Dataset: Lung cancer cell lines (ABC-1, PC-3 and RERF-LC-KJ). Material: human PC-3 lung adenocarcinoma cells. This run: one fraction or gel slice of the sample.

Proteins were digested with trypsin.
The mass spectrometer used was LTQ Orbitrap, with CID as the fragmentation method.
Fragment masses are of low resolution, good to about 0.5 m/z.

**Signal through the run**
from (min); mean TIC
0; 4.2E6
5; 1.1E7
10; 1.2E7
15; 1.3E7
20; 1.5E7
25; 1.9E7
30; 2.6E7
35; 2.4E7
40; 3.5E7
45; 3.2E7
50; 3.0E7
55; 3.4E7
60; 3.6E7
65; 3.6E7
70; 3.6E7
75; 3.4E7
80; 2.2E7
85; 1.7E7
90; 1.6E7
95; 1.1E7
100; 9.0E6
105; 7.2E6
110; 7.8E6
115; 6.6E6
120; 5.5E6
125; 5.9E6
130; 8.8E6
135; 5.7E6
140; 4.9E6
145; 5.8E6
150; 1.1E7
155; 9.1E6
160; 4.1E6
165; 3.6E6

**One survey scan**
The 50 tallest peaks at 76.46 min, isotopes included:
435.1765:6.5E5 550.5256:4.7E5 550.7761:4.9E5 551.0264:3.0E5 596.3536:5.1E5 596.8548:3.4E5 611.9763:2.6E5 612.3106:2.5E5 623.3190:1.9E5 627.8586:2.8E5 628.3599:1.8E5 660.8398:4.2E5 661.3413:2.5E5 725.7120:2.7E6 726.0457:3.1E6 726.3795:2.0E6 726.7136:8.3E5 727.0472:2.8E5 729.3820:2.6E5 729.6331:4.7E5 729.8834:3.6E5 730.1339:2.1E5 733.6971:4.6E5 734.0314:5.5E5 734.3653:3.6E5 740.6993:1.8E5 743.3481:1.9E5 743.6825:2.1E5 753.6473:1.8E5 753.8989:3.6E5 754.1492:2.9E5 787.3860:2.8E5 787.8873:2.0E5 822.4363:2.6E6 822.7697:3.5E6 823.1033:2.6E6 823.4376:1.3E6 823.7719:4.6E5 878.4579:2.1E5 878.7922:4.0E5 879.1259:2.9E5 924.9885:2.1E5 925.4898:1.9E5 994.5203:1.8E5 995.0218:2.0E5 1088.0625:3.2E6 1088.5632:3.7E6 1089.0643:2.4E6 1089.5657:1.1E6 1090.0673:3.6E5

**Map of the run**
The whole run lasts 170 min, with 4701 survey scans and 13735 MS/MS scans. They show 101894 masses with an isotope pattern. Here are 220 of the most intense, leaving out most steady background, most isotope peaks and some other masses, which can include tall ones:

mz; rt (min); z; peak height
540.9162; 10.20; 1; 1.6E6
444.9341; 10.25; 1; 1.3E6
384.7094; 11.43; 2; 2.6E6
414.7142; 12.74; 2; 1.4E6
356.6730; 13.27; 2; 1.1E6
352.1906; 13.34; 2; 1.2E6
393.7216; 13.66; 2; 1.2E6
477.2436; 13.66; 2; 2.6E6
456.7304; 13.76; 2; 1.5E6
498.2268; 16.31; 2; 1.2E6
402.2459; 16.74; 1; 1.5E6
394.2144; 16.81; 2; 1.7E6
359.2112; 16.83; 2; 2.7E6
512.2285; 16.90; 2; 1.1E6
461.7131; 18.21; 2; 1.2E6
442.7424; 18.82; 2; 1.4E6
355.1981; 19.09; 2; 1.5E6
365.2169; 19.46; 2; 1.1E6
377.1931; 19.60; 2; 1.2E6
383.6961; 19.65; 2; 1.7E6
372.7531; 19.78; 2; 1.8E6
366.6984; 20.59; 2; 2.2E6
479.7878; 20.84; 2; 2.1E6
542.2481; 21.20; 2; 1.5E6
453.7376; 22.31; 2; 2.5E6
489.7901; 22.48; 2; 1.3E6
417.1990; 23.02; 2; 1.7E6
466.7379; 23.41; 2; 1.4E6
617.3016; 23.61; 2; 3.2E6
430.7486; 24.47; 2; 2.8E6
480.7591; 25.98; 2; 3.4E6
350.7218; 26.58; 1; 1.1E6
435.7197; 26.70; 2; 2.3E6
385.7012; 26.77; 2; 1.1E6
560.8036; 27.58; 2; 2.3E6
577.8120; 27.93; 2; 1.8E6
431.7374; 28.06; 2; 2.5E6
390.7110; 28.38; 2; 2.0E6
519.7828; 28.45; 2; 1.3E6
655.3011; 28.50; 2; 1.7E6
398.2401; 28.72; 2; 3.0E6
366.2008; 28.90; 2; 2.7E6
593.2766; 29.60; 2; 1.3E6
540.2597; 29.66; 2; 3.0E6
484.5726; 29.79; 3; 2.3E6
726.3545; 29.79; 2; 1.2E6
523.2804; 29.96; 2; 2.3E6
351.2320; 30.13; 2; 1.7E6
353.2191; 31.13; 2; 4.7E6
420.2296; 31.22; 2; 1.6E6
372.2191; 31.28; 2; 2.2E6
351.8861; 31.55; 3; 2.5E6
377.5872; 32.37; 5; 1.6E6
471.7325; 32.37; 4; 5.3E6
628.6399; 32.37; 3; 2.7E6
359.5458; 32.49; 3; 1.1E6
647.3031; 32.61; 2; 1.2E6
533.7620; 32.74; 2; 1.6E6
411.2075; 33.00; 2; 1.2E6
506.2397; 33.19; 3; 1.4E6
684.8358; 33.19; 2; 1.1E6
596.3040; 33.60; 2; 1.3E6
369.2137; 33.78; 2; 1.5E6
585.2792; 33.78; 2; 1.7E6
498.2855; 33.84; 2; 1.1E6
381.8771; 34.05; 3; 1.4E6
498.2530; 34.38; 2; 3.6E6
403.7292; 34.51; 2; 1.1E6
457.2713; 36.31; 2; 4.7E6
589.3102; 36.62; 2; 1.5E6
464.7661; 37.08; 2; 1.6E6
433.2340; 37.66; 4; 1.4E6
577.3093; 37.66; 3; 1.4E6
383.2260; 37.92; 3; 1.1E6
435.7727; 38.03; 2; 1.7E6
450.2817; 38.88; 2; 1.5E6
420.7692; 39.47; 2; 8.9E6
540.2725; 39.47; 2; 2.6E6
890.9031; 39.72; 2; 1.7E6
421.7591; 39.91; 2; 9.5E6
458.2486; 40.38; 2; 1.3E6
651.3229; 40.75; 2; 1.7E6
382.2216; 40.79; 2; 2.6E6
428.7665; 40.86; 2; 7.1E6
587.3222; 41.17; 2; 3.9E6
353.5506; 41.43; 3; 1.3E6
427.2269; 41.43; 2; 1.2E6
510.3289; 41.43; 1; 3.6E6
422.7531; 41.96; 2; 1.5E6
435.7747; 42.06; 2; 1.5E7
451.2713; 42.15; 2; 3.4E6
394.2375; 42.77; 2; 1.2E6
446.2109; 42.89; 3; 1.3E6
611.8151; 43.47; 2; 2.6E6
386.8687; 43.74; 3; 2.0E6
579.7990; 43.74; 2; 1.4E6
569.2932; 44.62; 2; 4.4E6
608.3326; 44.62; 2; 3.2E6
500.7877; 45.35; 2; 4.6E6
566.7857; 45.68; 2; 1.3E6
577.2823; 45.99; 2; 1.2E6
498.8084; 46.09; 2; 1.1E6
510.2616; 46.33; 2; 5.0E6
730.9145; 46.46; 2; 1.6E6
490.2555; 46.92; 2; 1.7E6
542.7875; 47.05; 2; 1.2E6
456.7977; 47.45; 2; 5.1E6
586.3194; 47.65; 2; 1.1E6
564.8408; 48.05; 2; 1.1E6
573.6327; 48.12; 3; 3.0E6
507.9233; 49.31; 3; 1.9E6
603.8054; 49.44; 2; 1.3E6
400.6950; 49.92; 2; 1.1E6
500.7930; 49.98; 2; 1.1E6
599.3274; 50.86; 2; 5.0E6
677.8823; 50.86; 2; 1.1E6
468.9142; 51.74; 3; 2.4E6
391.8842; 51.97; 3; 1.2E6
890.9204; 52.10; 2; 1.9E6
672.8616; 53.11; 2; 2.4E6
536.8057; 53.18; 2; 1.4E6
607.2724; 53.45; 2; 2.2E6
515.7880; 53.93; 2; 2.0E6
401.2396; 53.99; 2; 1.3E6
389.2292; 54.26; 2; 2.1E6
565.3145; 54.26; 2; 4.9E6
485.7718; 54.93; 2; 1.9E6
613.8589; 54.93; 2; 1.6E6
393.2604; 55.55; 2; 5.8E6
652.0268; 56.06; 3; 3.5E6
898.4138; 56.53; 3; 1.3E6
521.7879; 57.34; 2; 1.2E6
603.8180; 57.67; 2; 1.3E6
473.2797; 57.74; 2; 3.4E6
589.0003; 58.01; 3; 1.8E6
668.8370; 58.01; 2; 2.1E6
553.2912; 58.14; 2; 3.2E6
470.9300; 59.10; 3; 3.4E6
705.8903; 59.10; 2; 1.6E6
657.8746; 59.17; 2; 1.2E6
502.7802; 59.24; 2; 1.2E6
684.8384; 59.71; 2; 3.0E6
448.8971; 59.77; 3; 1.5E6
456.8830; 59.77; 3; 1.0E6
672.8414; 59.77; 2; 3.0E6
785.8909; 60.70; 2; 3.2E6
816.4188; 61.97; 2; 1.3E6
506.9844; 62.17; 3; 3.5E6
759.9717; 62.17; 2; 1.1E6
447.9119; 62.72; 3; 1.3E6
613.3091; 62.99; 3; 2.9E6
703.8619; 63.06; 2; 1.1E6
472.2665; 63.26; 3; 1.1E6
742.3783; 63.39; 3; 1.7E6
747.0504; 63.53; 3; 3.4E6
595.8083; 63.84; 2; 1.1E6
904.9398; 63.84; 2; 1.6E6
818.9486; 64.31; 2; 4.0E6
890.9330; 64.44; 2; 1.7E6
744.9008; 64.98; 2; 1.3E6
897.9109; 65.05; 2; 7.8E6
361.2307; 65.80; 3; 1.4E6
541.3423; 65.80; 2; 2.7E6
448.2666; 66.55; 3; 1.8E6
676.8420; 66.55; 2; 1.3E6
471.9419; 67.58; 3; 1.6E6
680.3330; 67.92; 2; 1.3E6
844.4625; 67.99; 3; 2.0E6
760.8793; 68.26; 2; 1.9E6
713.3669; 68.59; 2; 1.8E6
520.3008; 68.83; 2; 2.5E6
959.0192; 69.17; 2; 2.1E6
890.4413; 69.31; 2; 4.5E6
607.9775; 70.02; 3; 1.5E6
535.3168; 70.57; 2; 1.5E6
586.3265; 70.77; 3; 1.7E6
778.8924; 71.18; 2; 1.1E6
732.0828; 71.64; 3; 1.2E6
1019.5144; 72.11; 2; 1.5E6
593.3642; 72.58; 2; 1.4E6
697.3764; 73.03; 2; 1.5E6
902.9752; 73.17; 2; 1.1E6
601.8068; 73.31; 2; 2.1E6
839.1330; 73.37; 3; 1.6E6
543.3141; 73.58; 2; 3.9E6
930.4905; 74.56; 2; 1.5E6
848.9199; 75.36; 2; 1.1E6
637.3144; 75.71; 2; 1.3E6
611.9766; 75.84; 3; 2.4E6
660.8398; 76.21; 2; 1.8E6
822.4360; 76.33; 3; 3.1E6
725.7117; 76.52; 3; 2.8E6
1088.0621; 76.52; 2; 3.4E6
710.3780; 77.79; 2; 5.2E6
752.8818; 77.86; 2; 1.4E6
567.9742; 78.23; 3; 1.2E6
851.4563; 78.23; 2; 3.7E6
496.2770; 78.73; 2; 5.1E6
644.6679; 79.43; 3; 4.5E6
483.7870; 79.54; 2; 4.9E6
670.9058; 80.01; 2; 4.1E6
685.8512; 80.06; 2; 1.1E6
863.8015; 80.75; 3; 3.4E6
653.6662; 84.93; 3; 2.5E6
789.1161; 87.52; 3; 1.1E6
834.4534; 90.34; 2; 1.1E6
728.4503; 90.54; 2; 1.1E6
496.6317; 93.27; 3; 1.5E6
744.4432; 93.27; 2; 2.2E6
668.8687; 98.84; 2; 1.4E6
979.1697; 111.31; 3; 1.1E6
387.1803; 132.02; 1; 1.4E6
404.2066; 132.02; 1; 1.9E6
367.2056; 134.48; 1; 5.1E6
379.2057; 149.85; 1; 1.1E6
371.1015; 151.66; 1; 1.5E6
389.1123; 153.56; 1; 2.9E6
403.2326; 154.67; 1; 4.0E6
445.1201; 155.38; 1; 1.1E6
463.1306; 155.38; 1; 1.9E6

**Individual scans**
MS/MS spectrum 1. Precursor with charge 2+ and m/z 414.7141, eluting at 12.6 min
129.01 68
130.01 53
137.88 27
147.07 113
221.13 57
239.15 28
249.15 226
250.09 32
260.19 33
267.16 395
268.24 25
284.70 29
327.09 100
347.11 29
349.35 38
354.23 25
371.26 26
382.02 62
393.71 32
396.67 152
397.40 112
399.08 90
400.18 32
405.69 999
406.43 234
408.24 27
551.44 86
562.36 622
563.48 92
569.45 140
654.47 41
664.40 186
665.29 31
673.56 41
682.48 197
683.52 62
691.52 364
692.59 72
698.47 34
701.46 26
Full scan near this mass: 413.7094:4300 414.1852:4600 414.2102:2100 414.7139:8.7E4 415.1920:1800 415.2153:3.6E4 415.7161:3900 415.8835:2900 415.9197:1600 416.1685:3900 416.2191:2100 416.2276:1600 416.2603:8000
Assignment: HESGASIK (very high, 99%)
Fragment ions:
129.01 68 none
130.01 53 none
137.88 27 none
147.07 113 y1+
221.13 57 none
239.15 28 a2+
249.15 226 b2-H2O+
250.09 32 none
260.19 33 y2+
267.16 395 b2+
268.24 25 none
284.70 29 none
327.09 100 none
347.11 29 none
349.35 38 none
354.23 25 b3+
371.26 26 none
382.02 62 none
393.71 32 none
396.67 152 none
397.40 112 none
399.08 90 none
400.18 32 none
405.69 999 prec-H2O++
406.43 234 none
408.24 27 none
551.44 86 b6-H2O+
562.36 622 y6+
563.48 92 y6+ iso1
569.45 140 b6+
654.47 41 a7+
664.40 186 b7-H2O+
665.29 31 b7-H2O+ iso1
673.56 41 y7-H2O+
682.48 197 b7+
683.52 62 b7+ iso1
691.52 364 y7+
692.59 72 y7+ iso1
698.47 34 none
701.46 26 none

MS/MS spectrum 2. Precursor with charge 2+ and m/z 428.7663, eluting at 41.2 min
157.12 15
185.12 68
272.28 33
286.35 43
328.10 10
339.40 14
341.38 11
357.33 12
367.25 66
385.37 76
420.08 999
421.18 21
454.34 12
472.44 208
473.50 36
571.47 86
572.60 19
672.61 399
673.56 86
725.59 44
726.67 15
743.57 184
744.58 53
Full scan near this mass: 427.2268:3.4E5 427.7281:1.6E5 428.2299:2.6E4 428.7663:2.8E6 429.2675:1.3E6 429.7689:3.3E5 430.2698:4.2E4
Assignment: VTIASLPR (moderate, 65%)
Fragment ions:
157.12 15 none
185.12 68 none
272.28 33 y2+
286.35 43 a3+
328.10 10 none
339.40 14 none
341.38 11 none
357.33 12 none
367.25 66 none
385.37 76 none
420.08 999 prec-H2O++
421.18 21 none
454.34 12 none
472.44 208 y4+ or b5+
473.50 36 none
571.47 86 none
572.60 19 none
672.61 399 none
673.56 86 none
725.59 44 none
726.67 15 none
743.57 184 none
744.58 53 none

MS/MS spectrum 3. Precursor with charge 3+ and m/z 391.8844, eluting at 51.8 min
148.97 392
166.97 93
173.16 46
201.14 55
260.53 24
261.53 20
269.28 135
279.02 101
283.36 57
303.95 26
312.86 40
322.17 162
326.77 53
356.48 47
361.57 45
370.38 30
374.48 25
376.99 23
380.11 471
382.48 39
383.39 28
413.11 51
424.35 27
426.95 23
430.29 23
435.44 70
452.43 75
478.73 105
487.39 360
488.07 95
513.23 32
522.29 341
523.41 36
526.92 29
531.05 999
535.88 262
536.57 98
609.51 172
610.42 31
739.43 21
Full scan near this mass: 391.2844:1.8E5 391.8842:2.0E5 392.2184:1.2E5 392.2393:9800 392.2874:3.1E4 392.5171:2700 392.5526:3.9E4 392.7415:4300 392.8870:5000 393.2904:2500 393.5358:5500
Assignment: LSNHISSLFR (very high, 99%)
Fragment ions:
148.97 392 none
166.97 93 none
173.16 46 a2+
201.14 55 b2+
260.53 24 none
261.53 20 none
269.28 135 none
279.02 101 none
283.36 57 b5++
303.95 26 none
312.86 40 none
322.17 162 y2+
326.77 53 b6++
356.48 47 none
361.57 45 none
370.38 30 b7++
374.48 25 none
376.99 23 none
380.11 471 none
382.48 39 none
383.39 28 none
413.11 51 none
424.35 27 none
426.95 23 b8++
430.29 23 y7++
435.44 70 y3+
452.43 75 b4+
478.73 105 y8-H2O++ or y8-NH3++
487.39 360 y8++
488.07 95 none
513.23 32 none
522.29 341 y4+
523.41 36 y4+ iso1
526.92 29 none
531.05 999 y9++
535.88 262 none
536.57 98 none
609.51 172 y5+
610.42 31 y5+ iso1
739.43 21 b7+

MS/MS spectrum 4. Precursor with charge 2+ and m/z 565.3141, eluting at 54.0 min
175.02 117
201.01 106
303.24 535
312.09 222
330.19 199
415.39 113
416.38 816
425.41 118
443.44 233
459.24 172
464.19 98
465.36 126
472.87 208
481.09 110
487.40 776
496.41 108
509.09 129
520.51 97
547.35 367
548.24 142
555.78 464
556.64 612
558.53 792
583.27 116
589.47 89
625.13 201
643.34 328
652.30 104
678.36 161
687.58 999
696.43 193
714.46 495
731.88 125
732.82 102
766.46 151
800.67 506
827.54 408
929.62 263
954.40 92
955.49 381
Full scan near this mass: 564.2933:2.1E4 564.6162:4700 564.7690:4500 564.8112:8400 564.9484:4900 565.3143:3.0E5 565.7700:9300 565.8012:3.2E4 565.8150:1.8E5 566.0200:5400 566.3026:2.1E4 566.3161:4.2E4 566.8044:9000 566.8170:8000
Assignment: LSELEAALQR (very high, 99%)
Fragment ions:
175.02 117 y1+
201.01 106 b2+
303.24 535 y2+
312.09 222 b3-H2O+
330.19 199 b3+
415.39 113 a4+
416.38 816 y3+
425.41 118 b4-H2O+
443.44 233 b4+
459.24 172 none
464.19 98 none
465.36 126 y8++
472.87 208 none
481.09 110 none
487.40 776 y4+
496.41 108 none
509.09 129 y9++
520.51 97 none
547.35 367 none
548.24 142 none
555.78 464 none
556.64 612 prec-H2O++
558.53 792 y5+
583.27 116 none
589.47 89 none
625.13 201 none
643.34 328 b6+
652.30 104 none
678.36 161 none
687.58 999 y6+
696.43 193 b7-H2O+
714.46 495 b7+
731.88 125 none
732.82 102 none
766.46 151 none
800.67 506 y7+
827.54 408 b8+
929.62 263 y8+
954.40 92 none
955.49 381 b9+

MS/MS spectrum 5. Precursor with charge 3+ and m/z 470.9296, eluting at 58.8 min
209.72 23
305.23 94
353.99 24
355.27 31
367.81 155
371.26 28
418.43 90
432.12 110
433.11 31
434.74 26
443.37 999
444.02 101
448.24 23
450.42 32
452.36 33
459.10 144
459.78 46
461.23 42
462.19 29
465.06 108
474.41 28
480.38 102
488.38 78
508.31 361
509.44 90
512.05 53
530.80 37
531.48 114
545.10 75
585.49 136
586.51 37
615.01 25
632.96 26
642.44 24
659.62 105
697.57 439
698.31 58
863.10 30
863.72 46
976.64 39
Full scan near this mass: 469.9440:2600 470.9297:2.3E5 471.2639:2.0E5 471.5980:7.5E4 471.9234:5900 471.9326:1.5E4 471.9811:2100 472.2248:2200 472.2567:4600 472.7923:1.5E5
Assignment: QLFHPEQLITGK (moderate, 80%) / QIFHPEQLITGK (very low, 20%)
The sequence fits with Ile and with Leu.
Fragment ions (first sequence):
209.72 23 y4++
305.23 94 y3+
353.99 24 none
355.27 31 none
367.81 155 b6-H2O++
371.26 28 b3-H2O+
418.43 90 y4+
432.12 110 b7-H2O++
433.11 31 none
434.74 26 none
443.37 999 y8++
444.02 101 none
448.24 23 none
450.42 32 none
452.36 33 none
459.10 144 none
459.78 46 none
461.23 42 none
462.19 29 none
465.06 108 prec-H2O+++
474.41 28 none
480.38 102 none
488.38 78 b8-H2O++
508.31 361 b4-H2O+
509.44 90 b4-H2O+ iso1
512.05 53 y9++
530.80 37 none
531.48 114 y5+
545.10 75 none
585.49 136 y10++
586.51 37 none
615.01 25 none
632.96 26 none
642.44 24 none
659.62 105 y6+
697.57 439 none
698.31 58 none
863.10 30 none
863.72 46 none
976.64 39 b8-NH3+

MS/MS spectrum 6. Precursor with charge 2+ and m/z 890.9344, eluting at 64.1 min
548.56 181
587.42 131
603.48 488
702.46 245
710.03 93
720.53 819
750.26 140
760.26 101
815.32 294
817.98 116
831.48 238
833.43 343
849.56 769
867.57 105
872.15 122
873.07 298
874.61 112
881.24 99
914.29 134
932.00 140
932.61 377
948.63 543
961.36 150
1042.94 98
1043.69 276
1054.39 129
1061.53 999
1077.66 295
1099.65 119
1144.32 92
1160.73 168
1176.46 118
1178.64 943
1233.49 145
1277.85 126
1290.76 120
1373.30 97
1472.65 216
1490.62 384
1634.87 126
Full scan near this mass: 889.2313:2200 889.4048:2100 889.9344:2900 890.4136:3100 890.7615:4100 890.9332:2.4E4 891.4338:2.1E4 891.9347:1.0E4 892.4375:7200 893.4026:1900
Assignment: GADFLVTEVEN(deam)GGSLGSK (very high, 98%)
Fragment ions:
548.56 181 y6+
587.42 131 y7-H2O+
603.48 488 b6+
702.46 245 y8-H2O+
710.03 93 none
720.53 819 y8+
750.26 140 none
760.26 101 none
815.32 294 none
817.98 116 none
831.48 238 y9-H2O+
833.43 343 b8+
849.56 769 y9+
867.57 105 none
872.15 122 none
873.07 298 none
874.61 112 none
881.24 99 none
914.29 134 none
932.00 140 none
932.61 377 b9+
948.63 543 y10+
961.36 150 none
1042.94 98 none
1043.69 276 b10-H2O+
1054.39 129 none
1061.53 999 b10+
1077.66 295 y11+
1099.65 119 none
1144.32 92 none
1160.73 168 y12-H2O+
1176.46 118 b11+
1178.64 943 y12+
1233.49 145 b12+
1277.85 126 y13+
1290.76 120 b13+
1373.30 97 none
1472.65 216 none
1490.62 384 b15+
1634.87 126 b17+

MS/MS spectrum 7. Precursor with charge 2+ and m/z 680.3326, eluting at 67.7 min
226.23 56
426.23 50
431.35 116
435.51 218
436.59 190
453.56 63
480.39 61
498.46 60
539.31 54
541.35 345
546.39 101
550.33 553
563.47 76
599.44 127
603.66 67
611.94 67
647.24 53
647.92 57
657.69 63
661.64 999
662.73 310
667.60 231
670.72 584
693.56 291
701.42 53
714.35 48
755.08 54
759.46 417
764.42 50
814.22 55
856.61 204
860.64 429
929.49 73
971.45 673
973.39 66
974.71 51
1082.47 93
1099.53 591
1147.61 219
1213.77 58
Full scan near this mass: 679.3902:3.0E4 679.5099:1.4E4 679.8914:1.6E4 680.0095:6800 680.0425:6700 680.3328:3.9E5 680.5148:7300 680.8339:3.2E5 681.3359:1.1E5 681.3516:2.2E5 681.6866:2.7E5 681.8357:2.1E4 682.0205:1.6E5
Assignment: FLQDYFDGNLK (very high, 99%)
Fragment ions:
226.23 56 none
426.23 50 none
431.35 116 y4+
435.51 218 none
436.59 190 none
453.56 63 none
480.39 61 none
498.46 60 none
539.31 54 none
541.35 345 y9-H2O++
546.39 101 y5+
550.33 553 y9++
563.47 76 none
599.44 127 none
603.66 67 none
611.94 67 none
647.24 53 none
647.92 57 none
657.69 63 none
661.64 999 none
662.73 310 none
667.60 231 b5+
670.72 584 none
693.56 291 y6+
701.42 53 none
714.35 48 none
755.08 54 none
759.46 417 none
764.42 50 none
814.22 55 none
856.61 204 y7+
860.64 429 none
929.49 73 b7+
971.45 673 y8+
973.39 66 none
974.71 51 none
1082.47 93 b9-H2O+ or y9-NH3+
1099.53 591 y9+
1147.61 219 none
1213.77 58 b10+

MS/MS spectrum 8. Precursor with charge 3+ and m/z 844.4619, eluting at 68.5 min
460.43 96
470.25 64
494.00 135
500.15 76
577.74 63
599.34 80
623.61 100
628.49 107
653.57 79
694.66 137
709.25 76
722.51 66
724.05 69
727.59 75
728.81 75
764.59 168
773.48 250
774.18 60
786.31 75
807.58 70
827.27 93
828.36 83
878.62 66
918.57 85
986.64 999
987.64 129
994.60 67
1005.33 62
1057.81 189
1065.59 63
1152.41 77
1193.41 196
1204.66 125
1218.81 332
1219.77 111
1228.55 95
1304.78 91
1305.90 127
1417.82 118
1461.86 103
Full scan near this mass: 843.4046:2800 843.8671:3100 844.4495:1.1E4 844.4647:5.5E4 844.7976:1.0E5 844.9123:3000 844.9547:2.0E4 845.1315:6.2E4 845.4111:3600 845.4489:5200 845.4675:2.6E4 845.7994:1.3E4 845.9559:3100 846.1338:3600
Assignment: VETGVLKPGM(ox)VVTFAPVNVTTEVK (high, 90%)
Fragment ions:
460.43 96 none
470.25 64 none
494.00 135 y9++
500.15 76 none
577.74 63 none
599.34 80 b6+
623.61 100 none
628.49 107 none
653.57 79 y12++
694.66 137 none
709.25 76 none
722.51 66 none
724.05 69 none
727.59 75 b7+
728.81 75 none
764.59 168 b15-H2O++
773.48 250 b15++ or y7-NH3+
774.18 60 none
786.31 75 none
807.58 70 b8-NH3+
827.27 93 none
828.36 83 none
878.62 66 none
918.57 85 none
986.64 999 y9+
987.64 129 y9+ iso1
994.60 67 none
1005.33 62 none
1057.81 189 y10+
1065.59 63 none
1152.41 77 y22++
1193.41 196 b23++
1204.66 125 y11+
1218.81 332 none
1219.77 111 none
1228.55 95 none
1304.78 91 none
1305.90 127 y12+
1417.82 118 none
1461.86 103 none

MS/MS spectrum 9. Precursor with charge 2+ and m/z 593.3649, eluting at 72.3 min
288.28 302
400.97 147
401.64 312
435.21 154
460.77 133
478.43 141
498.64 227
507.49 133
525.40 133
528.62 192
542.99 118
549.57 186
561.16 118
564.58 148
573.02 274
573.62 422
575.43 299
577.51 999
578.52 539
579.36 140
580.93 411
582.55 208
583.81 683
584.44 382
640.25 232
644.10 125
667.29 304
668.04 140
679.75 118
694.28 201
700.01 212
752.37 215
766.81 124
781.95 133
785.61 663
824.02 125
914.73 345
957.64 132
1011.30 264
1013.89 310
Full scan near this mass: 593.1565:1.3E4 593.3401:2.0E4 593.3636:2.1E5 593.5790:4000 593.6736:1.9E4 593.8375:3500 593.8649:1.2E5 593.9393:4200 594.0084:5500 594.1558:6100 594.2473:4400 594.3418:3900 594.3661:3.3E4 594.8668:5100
Assignment: TAVETAVLLLR (very high, 99%)
Fragment ions:
288.28 302 y2+
400.97 147 none
401.64 312 y3+ or b4+
435.21 154 none
460.77 133 none
478.43 141 none
498.64 227 none
507.49 133 y9++
525.40 133 none
528.62 192 none
542.99 118 y10++
549.57 186 none
561.16 118 none
564.58 148 none
573.02 274 none
573.62 422 b6+
575.43 299 none
577.51 999 none
578.52 539 none
579.36 140 none
580.93 411 none
582.55 208 none
583.81 683 none
584.44 382 prec-H2O++
640.25 232 none
644.10 125 none
667.29 304 none
668.04 140 none
679.75 118 none
694.28 201 none
700.01 212 none
752.37 215 none
766.81 124 none
781.95 133 none
785.61 663 y7+ or b8+
824.02 125 none
914.73 345 y8+
957.64 132 none
1011.30 264 none
1013.89 310 y9+

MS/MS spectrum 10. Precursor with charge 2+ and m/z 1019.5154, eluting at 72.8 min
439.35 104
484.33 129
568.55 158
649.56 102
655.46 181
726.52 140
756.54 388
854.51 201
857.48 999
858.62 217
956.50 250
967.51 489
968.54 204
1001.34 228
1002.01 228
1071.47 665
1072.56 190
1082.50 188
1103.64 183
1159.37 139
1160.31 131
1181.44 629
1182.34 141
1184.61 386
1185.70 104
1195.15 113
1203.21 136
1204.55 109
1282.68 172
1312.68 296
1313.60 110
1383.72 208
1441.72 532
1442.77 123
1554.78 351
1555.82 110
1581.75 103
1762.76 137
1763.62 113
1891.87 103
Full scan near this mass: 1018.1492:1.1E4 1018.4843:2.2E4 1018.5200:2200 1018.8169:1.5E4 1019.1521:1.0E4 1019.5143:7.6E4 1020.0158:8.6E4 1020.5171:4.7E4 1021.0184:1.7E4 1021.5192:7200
Assignment: IQEIIEQLDVTTSEYEK (very high, 99%)
Fragment ions:
439.35 104 y3+
484.33 129 b4+
568.55 158 y4+
649.56 102 none
655.46 181 y5+
726.52 140 b6+
756.54 388 y6+
854.51 201 b7+
857.48 999 y7+
858.62 217 y7+ iso1
956.50 250 y8+
967.51 489 b8+
968.54 204 b8+ iso1
1001.34 228 none
1002.01 228 none
1071.47 665 y9+
1072.56 190 y9+ iso1
1082.50 188 b9+
1103.64 183 none
1159.37 139 none
1160.31 131 none
1181.44 629 b10+
1182.34 141 b10+ iso1
1184.61 386 y10+
1185.70 104 y10+ iso1
1195.15 113 none
1203.21 136 none
1204.55 109 none
1282.68 172 b11+
1312.68 296 y11+
1313.60 110 y11+ iso1
1383.72 208 b12+
1441.72 532 y12+
1442.77 123 y12+ iso1
1554.78 351 y13+
1555.82 110 y13+ iso1
1581.75 103 b14-H2O+
1762.76 137 b15+
1763.62 113 b15+ iso1
1891.87 103 b16+

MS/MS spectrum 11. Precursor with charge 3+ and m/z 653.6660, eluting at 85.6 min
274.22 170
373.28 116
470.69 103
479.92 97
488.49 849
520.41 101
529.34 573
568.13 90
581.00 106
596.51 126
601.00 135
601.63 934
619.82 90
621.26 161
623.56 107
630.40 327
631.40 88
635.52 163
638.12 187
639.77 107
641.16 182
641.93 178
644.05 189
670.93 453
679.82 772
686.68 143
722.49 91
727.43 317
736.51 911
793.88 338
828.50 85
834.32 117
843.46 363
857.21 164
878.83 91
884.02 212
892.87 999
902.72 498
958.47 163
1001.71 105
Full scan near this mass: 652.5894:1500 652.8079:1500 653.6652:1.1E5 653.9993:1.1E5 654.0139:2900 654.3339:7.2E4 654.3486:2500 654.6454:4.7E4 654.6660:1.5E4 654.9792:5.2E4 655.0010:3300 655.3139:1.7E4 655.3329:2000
Assignment: GHYTEGAELVDSVLDVVR (very high, 99%)
Fragment ions:
274.22 170 y2+
373.28 116 y3+
470.69 103 none
479.92 97 b9++
488.49 849 y4+
520.41 101 b10-H2O++
529.34 573 b10++
568.13 90 none
581.00 106 none
596.51 126 none
601.00 135 none
601.63 934 y5+
619.82 90 none
621.26 161 none
623.56 107 none
630.40 327 b12++
631.40 88 none
635.52 163 none
638.12 187 none
639.77 107 none
641.16 182 none
641.93 178 none
644.05 189 none
670.93 453 b13-H2O++
679.82 772 b13++
686.68 143 y13++
722.49 91 none
727.43 317 b14-H2O++
736.51 911 b14++
793.88 338 b15++
828.50 85 none
834.32 117 none
843.46 363 b16++
857.21 164 none
878.83 91 none
884.02 212 b17-H2O++
892.87 999 b17++
902.72 498 y8+
958.47 163 b9+
1001.71 105 y9+

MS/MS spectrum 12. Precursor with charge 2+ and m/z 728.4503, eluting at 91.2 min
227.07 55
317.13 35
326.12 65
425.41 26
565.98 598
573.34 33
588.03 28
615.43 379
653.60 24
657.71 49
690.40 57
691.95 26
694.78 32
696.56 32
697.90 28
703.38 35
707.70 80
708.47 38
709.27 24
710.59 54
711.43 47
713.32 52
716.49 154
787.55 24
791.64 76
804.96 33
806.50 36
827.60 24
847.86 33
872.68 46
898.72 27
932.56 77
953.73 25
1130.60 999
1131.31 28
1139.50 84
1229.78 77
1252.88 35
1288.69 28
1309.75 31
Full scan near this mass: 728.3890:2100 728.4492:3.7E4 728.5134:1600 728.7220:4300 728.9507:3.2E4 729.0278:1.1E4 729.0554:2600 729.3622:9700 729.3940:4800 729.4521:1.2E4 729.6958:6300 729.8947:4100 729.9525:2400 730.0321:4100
Assignment: ILVPTQFVGAIIGK (low, 50%) / LLVPTQFVGAIIGK (low, 50%)
The sequence fits with Ile and with Leu.
Fragment ions (first sequence):
227.07 55 b2+
317.13 35 y3+
326.12 65 b3+
425.41 26 none
565.98 598 y11++
573.34 33 none
588.03 28 none
615.43 379 y12++
653.60 24 none
657.71 49 none
690.40 57 none
691.95 26 none
694.78 32 none
696.56 32 none
697.90 28 none
703.38 35 none
707.70 80 none
708.47 38 none
709.27 24 none
710.59 54 none
711.43 47 none
713.32 52 none
716.49 154 none
787.55 24 y8-NH3+
791.64 76 none
804.96 33 none
806.50 36 none
827.60 24 none
847.86 33 none
872.68 46 none
898.72 27 none
932.56 77 y9+
953.73 25 none
1130.60 999 y11+
1131.31 28 none
1139.50 84 b11+
1229.78 77 y12+
1252.88 35 b12+
1288.69 28 none
1309.75 31 b13+

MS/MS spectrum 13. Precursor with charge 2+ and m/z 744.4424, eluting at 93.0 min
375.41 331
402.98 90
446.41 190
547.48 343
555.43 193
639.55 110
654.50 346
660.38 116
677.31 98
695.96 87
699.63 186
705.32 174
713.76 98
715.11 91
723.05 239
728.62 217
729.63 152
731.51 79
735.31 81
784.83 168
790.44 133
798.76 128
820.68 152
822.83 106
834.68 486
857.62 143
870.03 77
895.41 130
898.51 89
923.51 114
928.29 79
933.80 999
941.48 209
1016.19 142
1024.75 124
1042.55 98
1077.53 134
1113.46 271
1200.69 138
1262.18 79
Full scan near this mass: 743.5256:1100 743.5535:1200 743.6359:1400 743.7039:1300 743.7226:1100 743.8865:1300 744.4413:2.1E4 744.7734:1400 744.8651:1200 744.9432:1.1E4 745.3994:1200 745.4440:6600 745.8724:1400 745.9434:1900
Assignment: LISQIVSSITASLR (very high, 99%)
Fragment ions:
375.41 331 y3+
402.98 90 none
446.41 190 y4+
547.48 343 y5+
555.43 193 b5+
639.55 110 none
654.50 346 b6+
660.38 116 y6+
677.31 98 none
695.96 87 none
699.63 186 none
705.32 174 none
713.76 98 none
715.11 91 none
723.05 239 none
728.62 217 none
729.63 152 none
731.51 79 none
735.31 81 none
784.83 168 none
790.44 133 none
798.76 128 none
820.68 152 none
822.83 106 none
834.68 486 y8+
857.62 143 none
870.03 77 none
895.41 130 none
898.51 89 none
923.51 114 b9-H2O+
928.29 79 none
933.80 999 y9+
941.48 209 b9+
1016.19 142 none
1024.75 124 b10-H2O+
1042.55 98 b10+
1077.53 134 none
1113.46 271 none
1200.69 138 b12+
1262.18 79 none

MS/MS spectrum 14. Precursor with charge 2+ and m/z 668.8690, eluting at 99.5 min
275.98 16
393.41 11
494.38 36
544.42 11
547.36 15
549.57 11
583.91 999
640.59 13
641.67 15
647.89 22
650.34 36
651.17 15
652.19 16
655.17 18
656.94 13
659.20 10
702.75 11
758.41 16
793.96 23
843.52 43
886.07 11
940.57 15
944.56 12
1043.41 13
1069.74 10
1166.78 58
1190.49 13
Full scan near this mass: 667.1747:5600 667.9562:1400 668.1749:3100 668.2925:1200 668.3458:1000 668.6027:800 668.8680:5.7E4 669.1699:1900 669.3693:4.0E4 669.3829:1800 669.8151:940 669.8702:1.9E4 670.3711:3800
Assignment: GIPEFWLTVFK (very high, 99%)
Fragment ions:
275.98 16 none
393.41 11 none
494.38 36 y4+
544.42 11 none
547.36 15 none
549.57 11 none
583.91 999 y9++
640.59 13 none
641.67 15 none
647.89 22 none
650.34 36 none
651.17 15 none
652.19 16 none
655.17 18 none
656.94 13 none
659.20 10 none
702.75 11 none
758.41 16 none
793.96 23 none
843.52 43 b7+
886.07 11 none
940.57 15 none
944.56 12 b8+
1043.41 13 none
1069.74 10 none
1166.78 58 y9+
1190.49 13 none

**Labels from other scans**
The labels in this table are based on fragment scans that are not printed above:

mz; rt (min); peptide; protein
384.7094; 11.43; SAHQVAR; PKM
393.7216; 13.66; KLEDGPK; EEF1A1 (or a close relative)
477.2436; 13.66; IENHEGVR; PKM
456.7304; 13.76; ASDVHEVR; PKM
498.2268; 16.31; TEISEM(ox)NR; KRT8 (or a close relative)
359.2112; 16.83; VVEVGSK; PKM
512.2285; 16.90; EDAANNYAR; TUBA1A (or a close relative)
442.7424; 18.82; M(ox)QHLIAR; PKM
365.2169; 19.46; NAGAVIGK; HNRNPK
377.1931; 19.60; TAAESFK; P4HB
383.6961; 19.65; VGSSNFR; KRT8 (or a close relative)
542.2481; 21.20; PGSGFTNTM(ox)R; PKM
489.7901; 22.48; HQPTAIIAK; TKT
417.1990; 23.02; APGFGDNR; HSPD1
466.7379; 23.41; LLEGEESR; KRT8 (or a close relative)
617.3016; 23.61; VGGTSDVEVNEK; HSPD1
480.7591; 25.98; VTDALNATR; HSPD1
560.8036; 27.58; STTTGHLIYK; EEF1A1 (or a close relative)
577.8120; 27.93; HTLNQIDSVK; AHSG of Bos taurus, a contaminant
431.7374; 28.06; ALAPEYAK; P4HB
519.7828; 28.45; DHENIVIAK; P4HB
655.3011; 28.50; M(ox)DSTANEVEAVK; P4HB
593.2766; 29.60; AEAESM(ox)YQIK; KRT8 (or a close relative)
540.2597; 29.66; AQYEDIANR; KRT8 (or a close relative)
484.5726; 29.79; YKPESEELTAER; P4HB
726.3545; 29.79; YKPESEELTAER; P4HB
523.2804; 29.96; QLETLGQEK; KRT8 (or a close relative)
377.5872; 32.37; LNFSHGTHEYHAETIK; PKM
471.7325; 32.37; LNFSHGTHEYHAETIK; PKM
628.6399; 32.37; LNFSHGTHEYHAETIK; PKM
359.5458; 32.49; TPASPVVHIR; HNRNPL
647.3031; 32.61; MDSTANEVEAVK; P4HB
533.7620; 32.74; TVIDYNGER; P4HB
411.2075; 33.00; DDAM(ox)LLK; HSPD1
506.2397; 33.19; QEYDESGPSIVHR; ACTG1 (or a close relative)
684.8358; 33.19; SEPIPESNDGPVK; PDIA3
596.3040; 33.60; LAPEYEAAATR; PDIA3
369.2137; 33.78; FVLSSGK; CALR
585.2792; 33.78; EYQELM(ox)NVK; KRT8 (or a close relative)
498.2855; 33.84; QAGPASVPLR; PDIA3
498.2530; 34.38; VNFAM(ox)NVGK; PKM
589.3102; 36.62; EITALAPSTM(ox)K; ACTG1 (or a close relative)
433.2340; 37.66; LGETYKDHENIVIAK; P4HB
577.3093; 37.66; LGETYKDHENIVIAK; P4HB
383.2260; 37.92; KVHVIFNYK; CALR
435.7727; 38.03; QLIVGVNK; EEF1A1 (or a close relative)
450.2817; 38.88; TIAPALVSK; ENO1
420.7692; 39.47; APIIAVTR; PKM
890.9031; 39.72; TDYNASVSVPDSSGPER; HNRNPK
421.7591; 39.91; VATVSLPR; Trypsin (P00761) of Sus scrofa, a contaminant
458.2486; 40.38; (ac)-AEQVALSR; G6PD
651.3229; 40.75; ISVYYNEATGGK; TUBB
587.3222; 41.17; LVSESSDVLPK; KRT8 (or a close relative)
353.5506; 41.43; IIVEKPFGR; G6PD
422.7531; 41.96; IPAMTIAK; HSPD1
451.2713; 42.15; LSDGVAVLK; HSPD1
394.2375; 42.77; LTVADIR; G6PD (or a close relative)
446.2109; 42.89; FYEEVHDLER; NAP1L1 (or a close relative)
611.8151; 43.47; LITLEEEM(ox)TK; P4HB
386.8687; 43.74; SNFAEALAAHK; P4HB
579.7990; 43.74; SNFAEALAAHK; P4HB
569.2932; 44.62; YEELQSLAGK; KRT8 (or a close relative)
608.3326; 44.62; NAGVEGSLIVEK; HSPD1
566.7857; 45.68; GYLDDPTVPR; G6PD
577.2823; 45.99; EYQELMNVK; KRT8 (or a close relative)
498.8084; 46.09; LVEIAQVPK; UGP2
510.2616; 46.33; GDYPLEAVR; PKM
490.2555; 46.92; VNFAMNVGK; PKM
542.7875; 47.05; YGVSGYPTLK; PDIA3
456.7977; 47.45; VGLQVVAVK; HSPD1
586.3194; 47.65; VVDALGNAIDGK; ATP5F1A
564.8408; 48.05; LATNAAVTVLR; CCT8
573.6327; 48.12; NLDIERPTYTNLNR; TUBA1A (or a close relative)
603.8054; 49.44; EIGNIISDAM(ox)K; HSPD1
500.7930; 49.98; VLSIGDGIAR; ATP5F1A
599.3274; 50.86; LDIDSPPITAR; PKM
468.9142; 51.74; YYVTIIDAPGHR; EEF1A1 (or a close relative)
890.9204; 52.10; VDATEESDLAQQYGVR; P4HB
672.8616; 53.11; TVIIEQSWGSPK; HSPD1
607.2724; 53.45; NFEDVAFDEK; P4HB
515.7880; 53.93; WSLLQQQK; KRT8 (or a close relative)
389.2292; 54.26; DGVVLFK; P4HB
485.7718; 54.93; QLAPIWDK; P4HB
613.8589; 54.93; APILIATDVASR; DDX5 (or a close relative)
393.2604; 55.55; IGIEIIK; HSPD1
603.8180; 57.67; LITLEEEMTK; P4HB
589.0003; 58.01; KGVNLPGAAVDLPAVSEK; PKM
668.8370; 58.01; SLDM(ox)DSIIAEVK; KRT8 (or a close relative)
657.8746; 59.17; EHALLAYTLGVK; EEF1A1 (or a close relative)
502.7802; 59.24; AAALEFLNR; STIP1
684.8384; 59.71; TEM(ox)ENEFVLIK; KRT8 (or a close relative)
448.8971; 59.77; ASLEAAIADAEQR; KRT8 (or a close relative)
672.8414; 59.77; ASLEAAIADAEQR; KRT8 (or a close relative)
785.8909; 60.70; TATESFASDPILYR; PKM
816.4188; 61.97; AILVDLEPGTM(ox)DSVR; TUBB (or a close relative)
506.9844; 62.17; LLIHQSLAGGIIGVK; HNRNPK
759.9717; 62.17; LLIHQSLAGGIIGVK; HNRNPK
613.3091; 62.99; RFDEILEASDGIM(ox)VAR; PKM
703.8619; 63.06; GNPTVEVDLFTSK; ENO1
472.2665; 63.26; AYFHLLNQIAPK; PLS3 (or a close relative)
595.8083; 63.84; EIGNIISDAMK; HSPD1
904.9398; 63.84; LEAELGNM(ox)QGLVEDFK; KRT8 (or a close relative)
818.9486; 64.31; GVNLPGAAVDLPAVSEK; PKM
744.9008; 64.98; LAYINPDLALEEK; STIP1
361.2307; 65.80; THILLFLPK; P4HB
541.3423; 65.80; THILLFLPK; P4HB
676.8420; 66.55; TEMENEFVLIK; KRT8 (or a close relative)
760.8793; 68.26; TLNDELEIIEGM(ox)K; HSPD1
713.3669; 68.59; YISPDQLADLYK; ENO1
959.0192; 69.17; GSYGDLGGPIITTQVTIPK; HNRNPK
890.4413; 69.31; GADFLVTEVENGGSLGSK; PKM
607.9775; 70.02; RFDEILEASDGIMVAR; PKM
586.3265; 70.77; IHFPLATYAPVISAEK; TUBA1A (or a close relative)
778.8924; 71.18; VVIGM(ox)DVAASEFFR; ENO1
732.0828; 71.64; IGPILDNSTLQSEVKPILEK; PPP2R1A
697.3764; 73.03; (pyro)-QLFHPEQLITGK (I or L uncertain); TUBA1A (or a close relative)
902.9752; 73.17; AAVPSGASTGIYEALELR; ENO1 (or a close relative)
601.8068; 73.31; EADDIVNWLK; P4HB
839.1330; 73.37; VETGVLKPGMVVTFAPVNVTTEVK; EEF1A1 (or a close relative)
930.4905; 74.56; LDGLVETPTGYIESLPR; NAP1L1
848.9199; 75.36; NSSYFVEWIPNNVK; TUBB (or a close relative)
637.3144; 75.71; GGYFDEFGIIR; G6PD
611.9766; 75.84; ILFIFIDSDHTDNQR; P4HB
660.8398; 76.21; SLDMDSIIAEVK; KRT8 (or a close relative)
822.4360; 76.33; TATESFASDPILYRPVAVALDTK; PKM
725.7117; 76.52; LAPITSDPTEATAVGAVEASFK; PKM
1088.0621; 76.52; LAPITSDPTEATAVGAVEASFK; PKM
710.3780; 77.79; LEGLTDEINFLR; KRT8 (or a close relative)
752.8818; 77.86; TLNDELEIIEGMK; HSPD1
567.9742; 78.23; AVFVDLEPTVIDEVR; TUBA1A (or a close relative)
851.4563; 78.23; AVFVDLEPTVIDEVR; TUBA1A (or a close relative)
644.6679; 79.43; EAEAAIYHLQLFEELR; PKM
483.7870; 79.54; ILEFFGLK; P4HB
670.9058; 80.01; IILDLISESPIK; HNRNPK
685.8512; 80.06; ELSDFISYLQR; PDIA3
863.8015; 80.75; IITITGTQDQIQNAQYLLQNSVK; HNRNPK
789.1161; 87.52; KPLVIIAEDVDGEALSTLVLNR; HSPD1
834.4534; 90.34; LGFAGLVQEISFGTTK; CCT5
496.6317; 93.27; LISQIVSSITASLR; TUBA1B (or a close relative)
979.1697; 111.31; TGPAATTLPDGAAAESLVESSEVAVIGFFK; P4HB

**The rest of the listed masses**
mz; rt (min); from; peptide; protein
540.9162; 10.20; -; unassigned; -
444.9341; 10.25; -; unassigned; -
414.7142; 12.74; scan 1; HESGASIK; HNRNPK
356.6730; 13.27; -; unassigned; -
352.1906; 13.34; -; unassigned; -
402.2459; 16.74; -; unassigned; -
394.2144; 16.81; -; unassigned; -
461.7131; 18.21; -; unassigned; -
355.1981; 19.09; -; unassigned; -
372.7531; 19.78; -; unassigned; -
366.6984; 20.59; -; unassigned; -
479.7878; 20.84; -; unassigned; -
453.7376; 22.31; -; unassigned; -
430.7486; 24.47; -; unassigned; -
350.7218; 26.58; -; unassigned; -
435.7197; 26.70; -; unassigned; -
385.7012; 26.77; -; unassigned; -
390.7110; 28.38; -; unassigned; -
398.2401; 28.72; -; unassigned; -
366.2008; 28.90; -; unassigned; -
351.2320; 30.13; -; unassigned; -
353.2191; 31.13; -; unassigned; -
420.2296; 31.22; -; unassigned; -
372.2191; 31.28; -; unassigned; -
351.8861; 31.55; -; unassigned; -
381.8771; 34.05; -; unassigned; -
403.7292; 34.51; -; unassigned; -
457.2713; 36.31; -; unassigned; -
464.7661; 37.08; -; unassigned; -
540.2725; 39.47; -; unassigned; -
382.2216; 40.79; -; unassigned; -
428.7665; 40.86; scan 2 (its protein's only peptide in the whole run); VTIASLPR (uncertain); IRAG2, if the peptide is right (rests on one peptide)
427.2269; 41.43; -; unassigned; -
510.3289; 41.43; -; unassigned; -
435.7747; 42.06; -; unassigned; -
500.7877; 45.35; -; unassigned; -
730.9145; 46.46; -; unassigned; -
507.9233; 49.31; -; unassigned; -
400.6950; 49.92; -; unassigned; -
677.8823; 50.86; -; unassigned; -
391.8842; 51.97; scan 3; LSNHISSLFR; G6PD
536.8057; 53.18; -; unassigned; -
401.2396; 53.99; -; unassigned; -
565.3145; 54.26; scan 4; LSELEAALQR; KRT8 (or a close relative)
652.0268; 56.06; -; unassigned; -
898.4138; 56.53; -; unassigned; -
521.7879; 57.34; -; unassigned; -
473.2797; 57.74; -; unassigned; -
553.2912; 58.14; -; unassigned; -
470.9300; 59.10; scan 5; QLFHPEQLITGK (I or L uncertain); TUBA1A (or a close relative)
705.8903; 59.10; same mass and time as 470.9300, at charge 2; QLFHPEQLITGK (I or L uncertain); TUBA1A (or a close relative)
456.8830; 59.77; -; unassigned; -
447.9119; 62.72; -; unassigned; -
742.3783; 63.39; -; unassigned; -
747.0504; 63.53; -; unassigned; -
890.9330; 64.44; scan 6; GADFLVTEVEN(deam)GGSLGSK; PKM
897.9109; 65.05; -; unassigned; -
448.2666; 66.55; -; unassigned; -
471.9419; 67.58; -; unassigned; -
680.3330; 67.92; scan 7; FLQDYFDGNLK; PDIA3
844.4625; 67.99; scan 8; VETGVLKPGM(ox)VVTFAPVNVTTEVK; EEF1A1 (or a close relative)
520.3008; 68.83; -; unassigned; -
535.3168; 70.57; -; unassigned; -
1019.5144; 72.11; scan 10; IQEIIEQLDVTTSEYEK; HSPD1
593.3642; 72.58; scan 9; TAVETAVLLLR; CCT3
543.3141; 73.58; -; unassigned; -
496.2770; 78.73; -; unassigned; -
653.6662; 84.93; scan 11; GHYTEGAELVDSVLDVVR; TUBB (or a close relative)
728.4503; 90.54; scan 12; ILVPTQFVGAIIGK (I or L uncertain); IGF2BP3 (or a close relative)
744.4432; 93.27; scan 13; LISQIVSSITASLR; TUBA1B (or a close relative)
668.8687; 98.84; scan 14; GIPEFWLTVFK; NAP1L1
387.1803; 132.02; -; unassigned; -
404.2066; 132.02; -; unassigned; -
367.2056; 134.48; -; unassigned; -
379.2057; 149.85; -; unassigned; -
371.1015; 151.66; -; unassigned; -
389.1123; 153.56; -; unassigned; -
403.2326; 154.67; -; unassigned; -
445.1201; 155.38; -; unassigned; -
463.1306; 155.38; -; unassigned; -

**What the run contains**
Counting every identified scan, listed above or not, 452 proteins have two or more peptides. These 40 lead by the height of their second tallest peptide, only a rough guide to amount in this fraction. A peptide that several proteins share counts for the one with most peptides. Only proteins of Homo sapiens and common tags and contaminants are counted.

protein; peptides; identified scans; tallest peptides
Pyruvate kinase PKM (PKM, P14618); 47; 106; 8.9E6 7.0E6 5.0E6
60 kDa heat shock protein, mitochondrial (HSPD1, P10809); 37; 119; 5.8E6 5.4E6 5.1E6
Keratin, type II cytoskeletal 8 (KRT8, P05787); 37; 91; 5.2E6 4.9E6 4.4E6
Elongation factor 1-alpha 1 (EEF1A1, P68104) (or a close relative); 16; 37; 4.2E6 4.0E6 2.4E6
Heterogeneous nuclear ribonucleoprotein K (HNRNPK, P61978); 24; 60; 4.1E6 3.5E6 3.4E6
Tubulin alpha-1A chain (TUBA1A, Q71U36) (or a close relative); 23; 43; 3.7E6 3.5E6 3.4E6
Protein disulfide-isomerase (P4HB, P07237); 34; 65; 4.9E6 2.7E6 2.6E6
Trypsin (P00761, Sus scrofa), a common contaminant; 6; 12; 9.5E6 2.7E6 1.8E6
Actin, cytoplasmic 2 (ACTG1, P63261); 17; 36; 3.5E6 1.9E6 1.9E6
Tubulin beta chain (TUBB, P07437); 22; 54; 2.5E6 1.7E6 1.6E6
Alpha-enolase (ENO1, P06733); 19; 33; 1.8E6 1.5E6 1.1E6
Nucleosome assembly protein 1-like 1 (NAP1L1, P55209); 11; 20; 1.5E6 1.4E6 1.3E6
Glucose-6-phosphate 1-dehydrogenase (G6PD, P11413); 29; 44; 1.3E6 1.3E6 1.3E6
Stress-induced-phosphoprotein 1 (STIP1, P31948); 30; 43; 1.3E6 1.3E6 1.2E6
Protein disulfide-isomerase A3 (PDIA3, P30101); 21; 31; 1.3E6 1.3E6 1.2E6
Plastin-3 (PLS3, P13797); 28; 45; 1.2E6 1.1E6 9.5E5
T-complex protein 1 subunit theta (CCT8, P50990); 27; 41; 1.1E6 1.1E6 9.8E5
ATP synthase F(1) complex subunit alpha, mitochondrial (ATP5F1A, P25705); 26; 36; 1.1E6 1.1E6 1.0E6
Transketolase (TKT, P29401); 22; 32; 1.3E6 1.1E6 9.0E5
Calreticulin (CALR, P27797); 21; 30; 1.5E6 1.1E6 9.1E5
Insulin-like growth factor 2 mRNA-binding protein 3 (IGF2BP3, O00425); 22; 33; 1.1E6 1.0E6 9.7E5
T-complex protein 1 subunit gamma (CCT3, P49368); 20; 32; 1.4E6 1.0E6 4.3E5
Alpha-2-HS-glycoprotein (AHSG, P12763, Bos taurus), a common contaminant; 9; 15; 1.8E6 1.0E6 7.3E5
T-complex protein 1 subunit zeta (CCT6A, P40227); 19; 28; 9.3E5 8.9E5 8.4E5
T-complex protein 1 subunit epsilon (CCT5, P48643); 29; 51; 1.1E6 8.7E5 6.4E5
EH domain-containing protein 1 (EHD1, Q9H4M9); 28; 42; 1.0E6 8.6E5 7.3E5
UTP--glucose-1-phosphate uridylyltransferase (UGP2, Q16851); 19; 36; 1.1E6 8.1E5 8.1E5
Tyrosine--tRNA ligase, cytoplasmic (YARS1, P54577); 20; 26; 1.2E6 8.0E5 7.8E5
RNA-binding protein FUS (FUS, P35637); 7; 10; 8.8E5 7.7E5 5.7E5
Probable ATP-dependent RNA helicase DDX5 (DDX5, P17844); 21; 33; 1.6E6 7.6E5 6.6E5
Heterogeneous nuclear ribonucleoprotein Q (SYNCRIP, O60506); 21; 33; 8.6E5 7.5E5 6.3E5
T-complex protein 1 subunit delta (CCT4, P50991); 19; 22; 7.7E5 7.5E5 6.3E5
T-complex protein 1 subunit eta (CCT7, Q99832); 23; 36; 9.3E5 7.3E5 7.2E5
T-complex protein 1 subunit alpha (TCP1, P17987); 23; 32; 8.6E5 7.3E5 6.3E5
Heterogeneous nuclear ribonucleoprotein L (HNRNPL, P14866); 18; 32; 1.1E6 6.9E5 4.3E5
Serine/threonine-protein phosphatase 2A 65 kDa regulatory subunit A alpha isoform (PPP2R1A, P30153); 18; 30; 1.2E6 6.8E5 5.4E5
Non-POU domain-containing octamer-binding protein (NONO, Q15233); 19; 41; 9.0E5 6.3E5 5.2E5
Protein disulfide-isomerase A6 (PDIA6, Q15084); 10; 15; 6.8E5 6.3E5 5.9E5
T-complex protein 1 subunit beta (CCT2, P78371); 20; 40; 7.6E5 6.1E5 6.0E5
Albumin (ALB, P02769, Bos taurus), a common contaminant; 16; 20; 8.8E5 5.9E5 5.7E5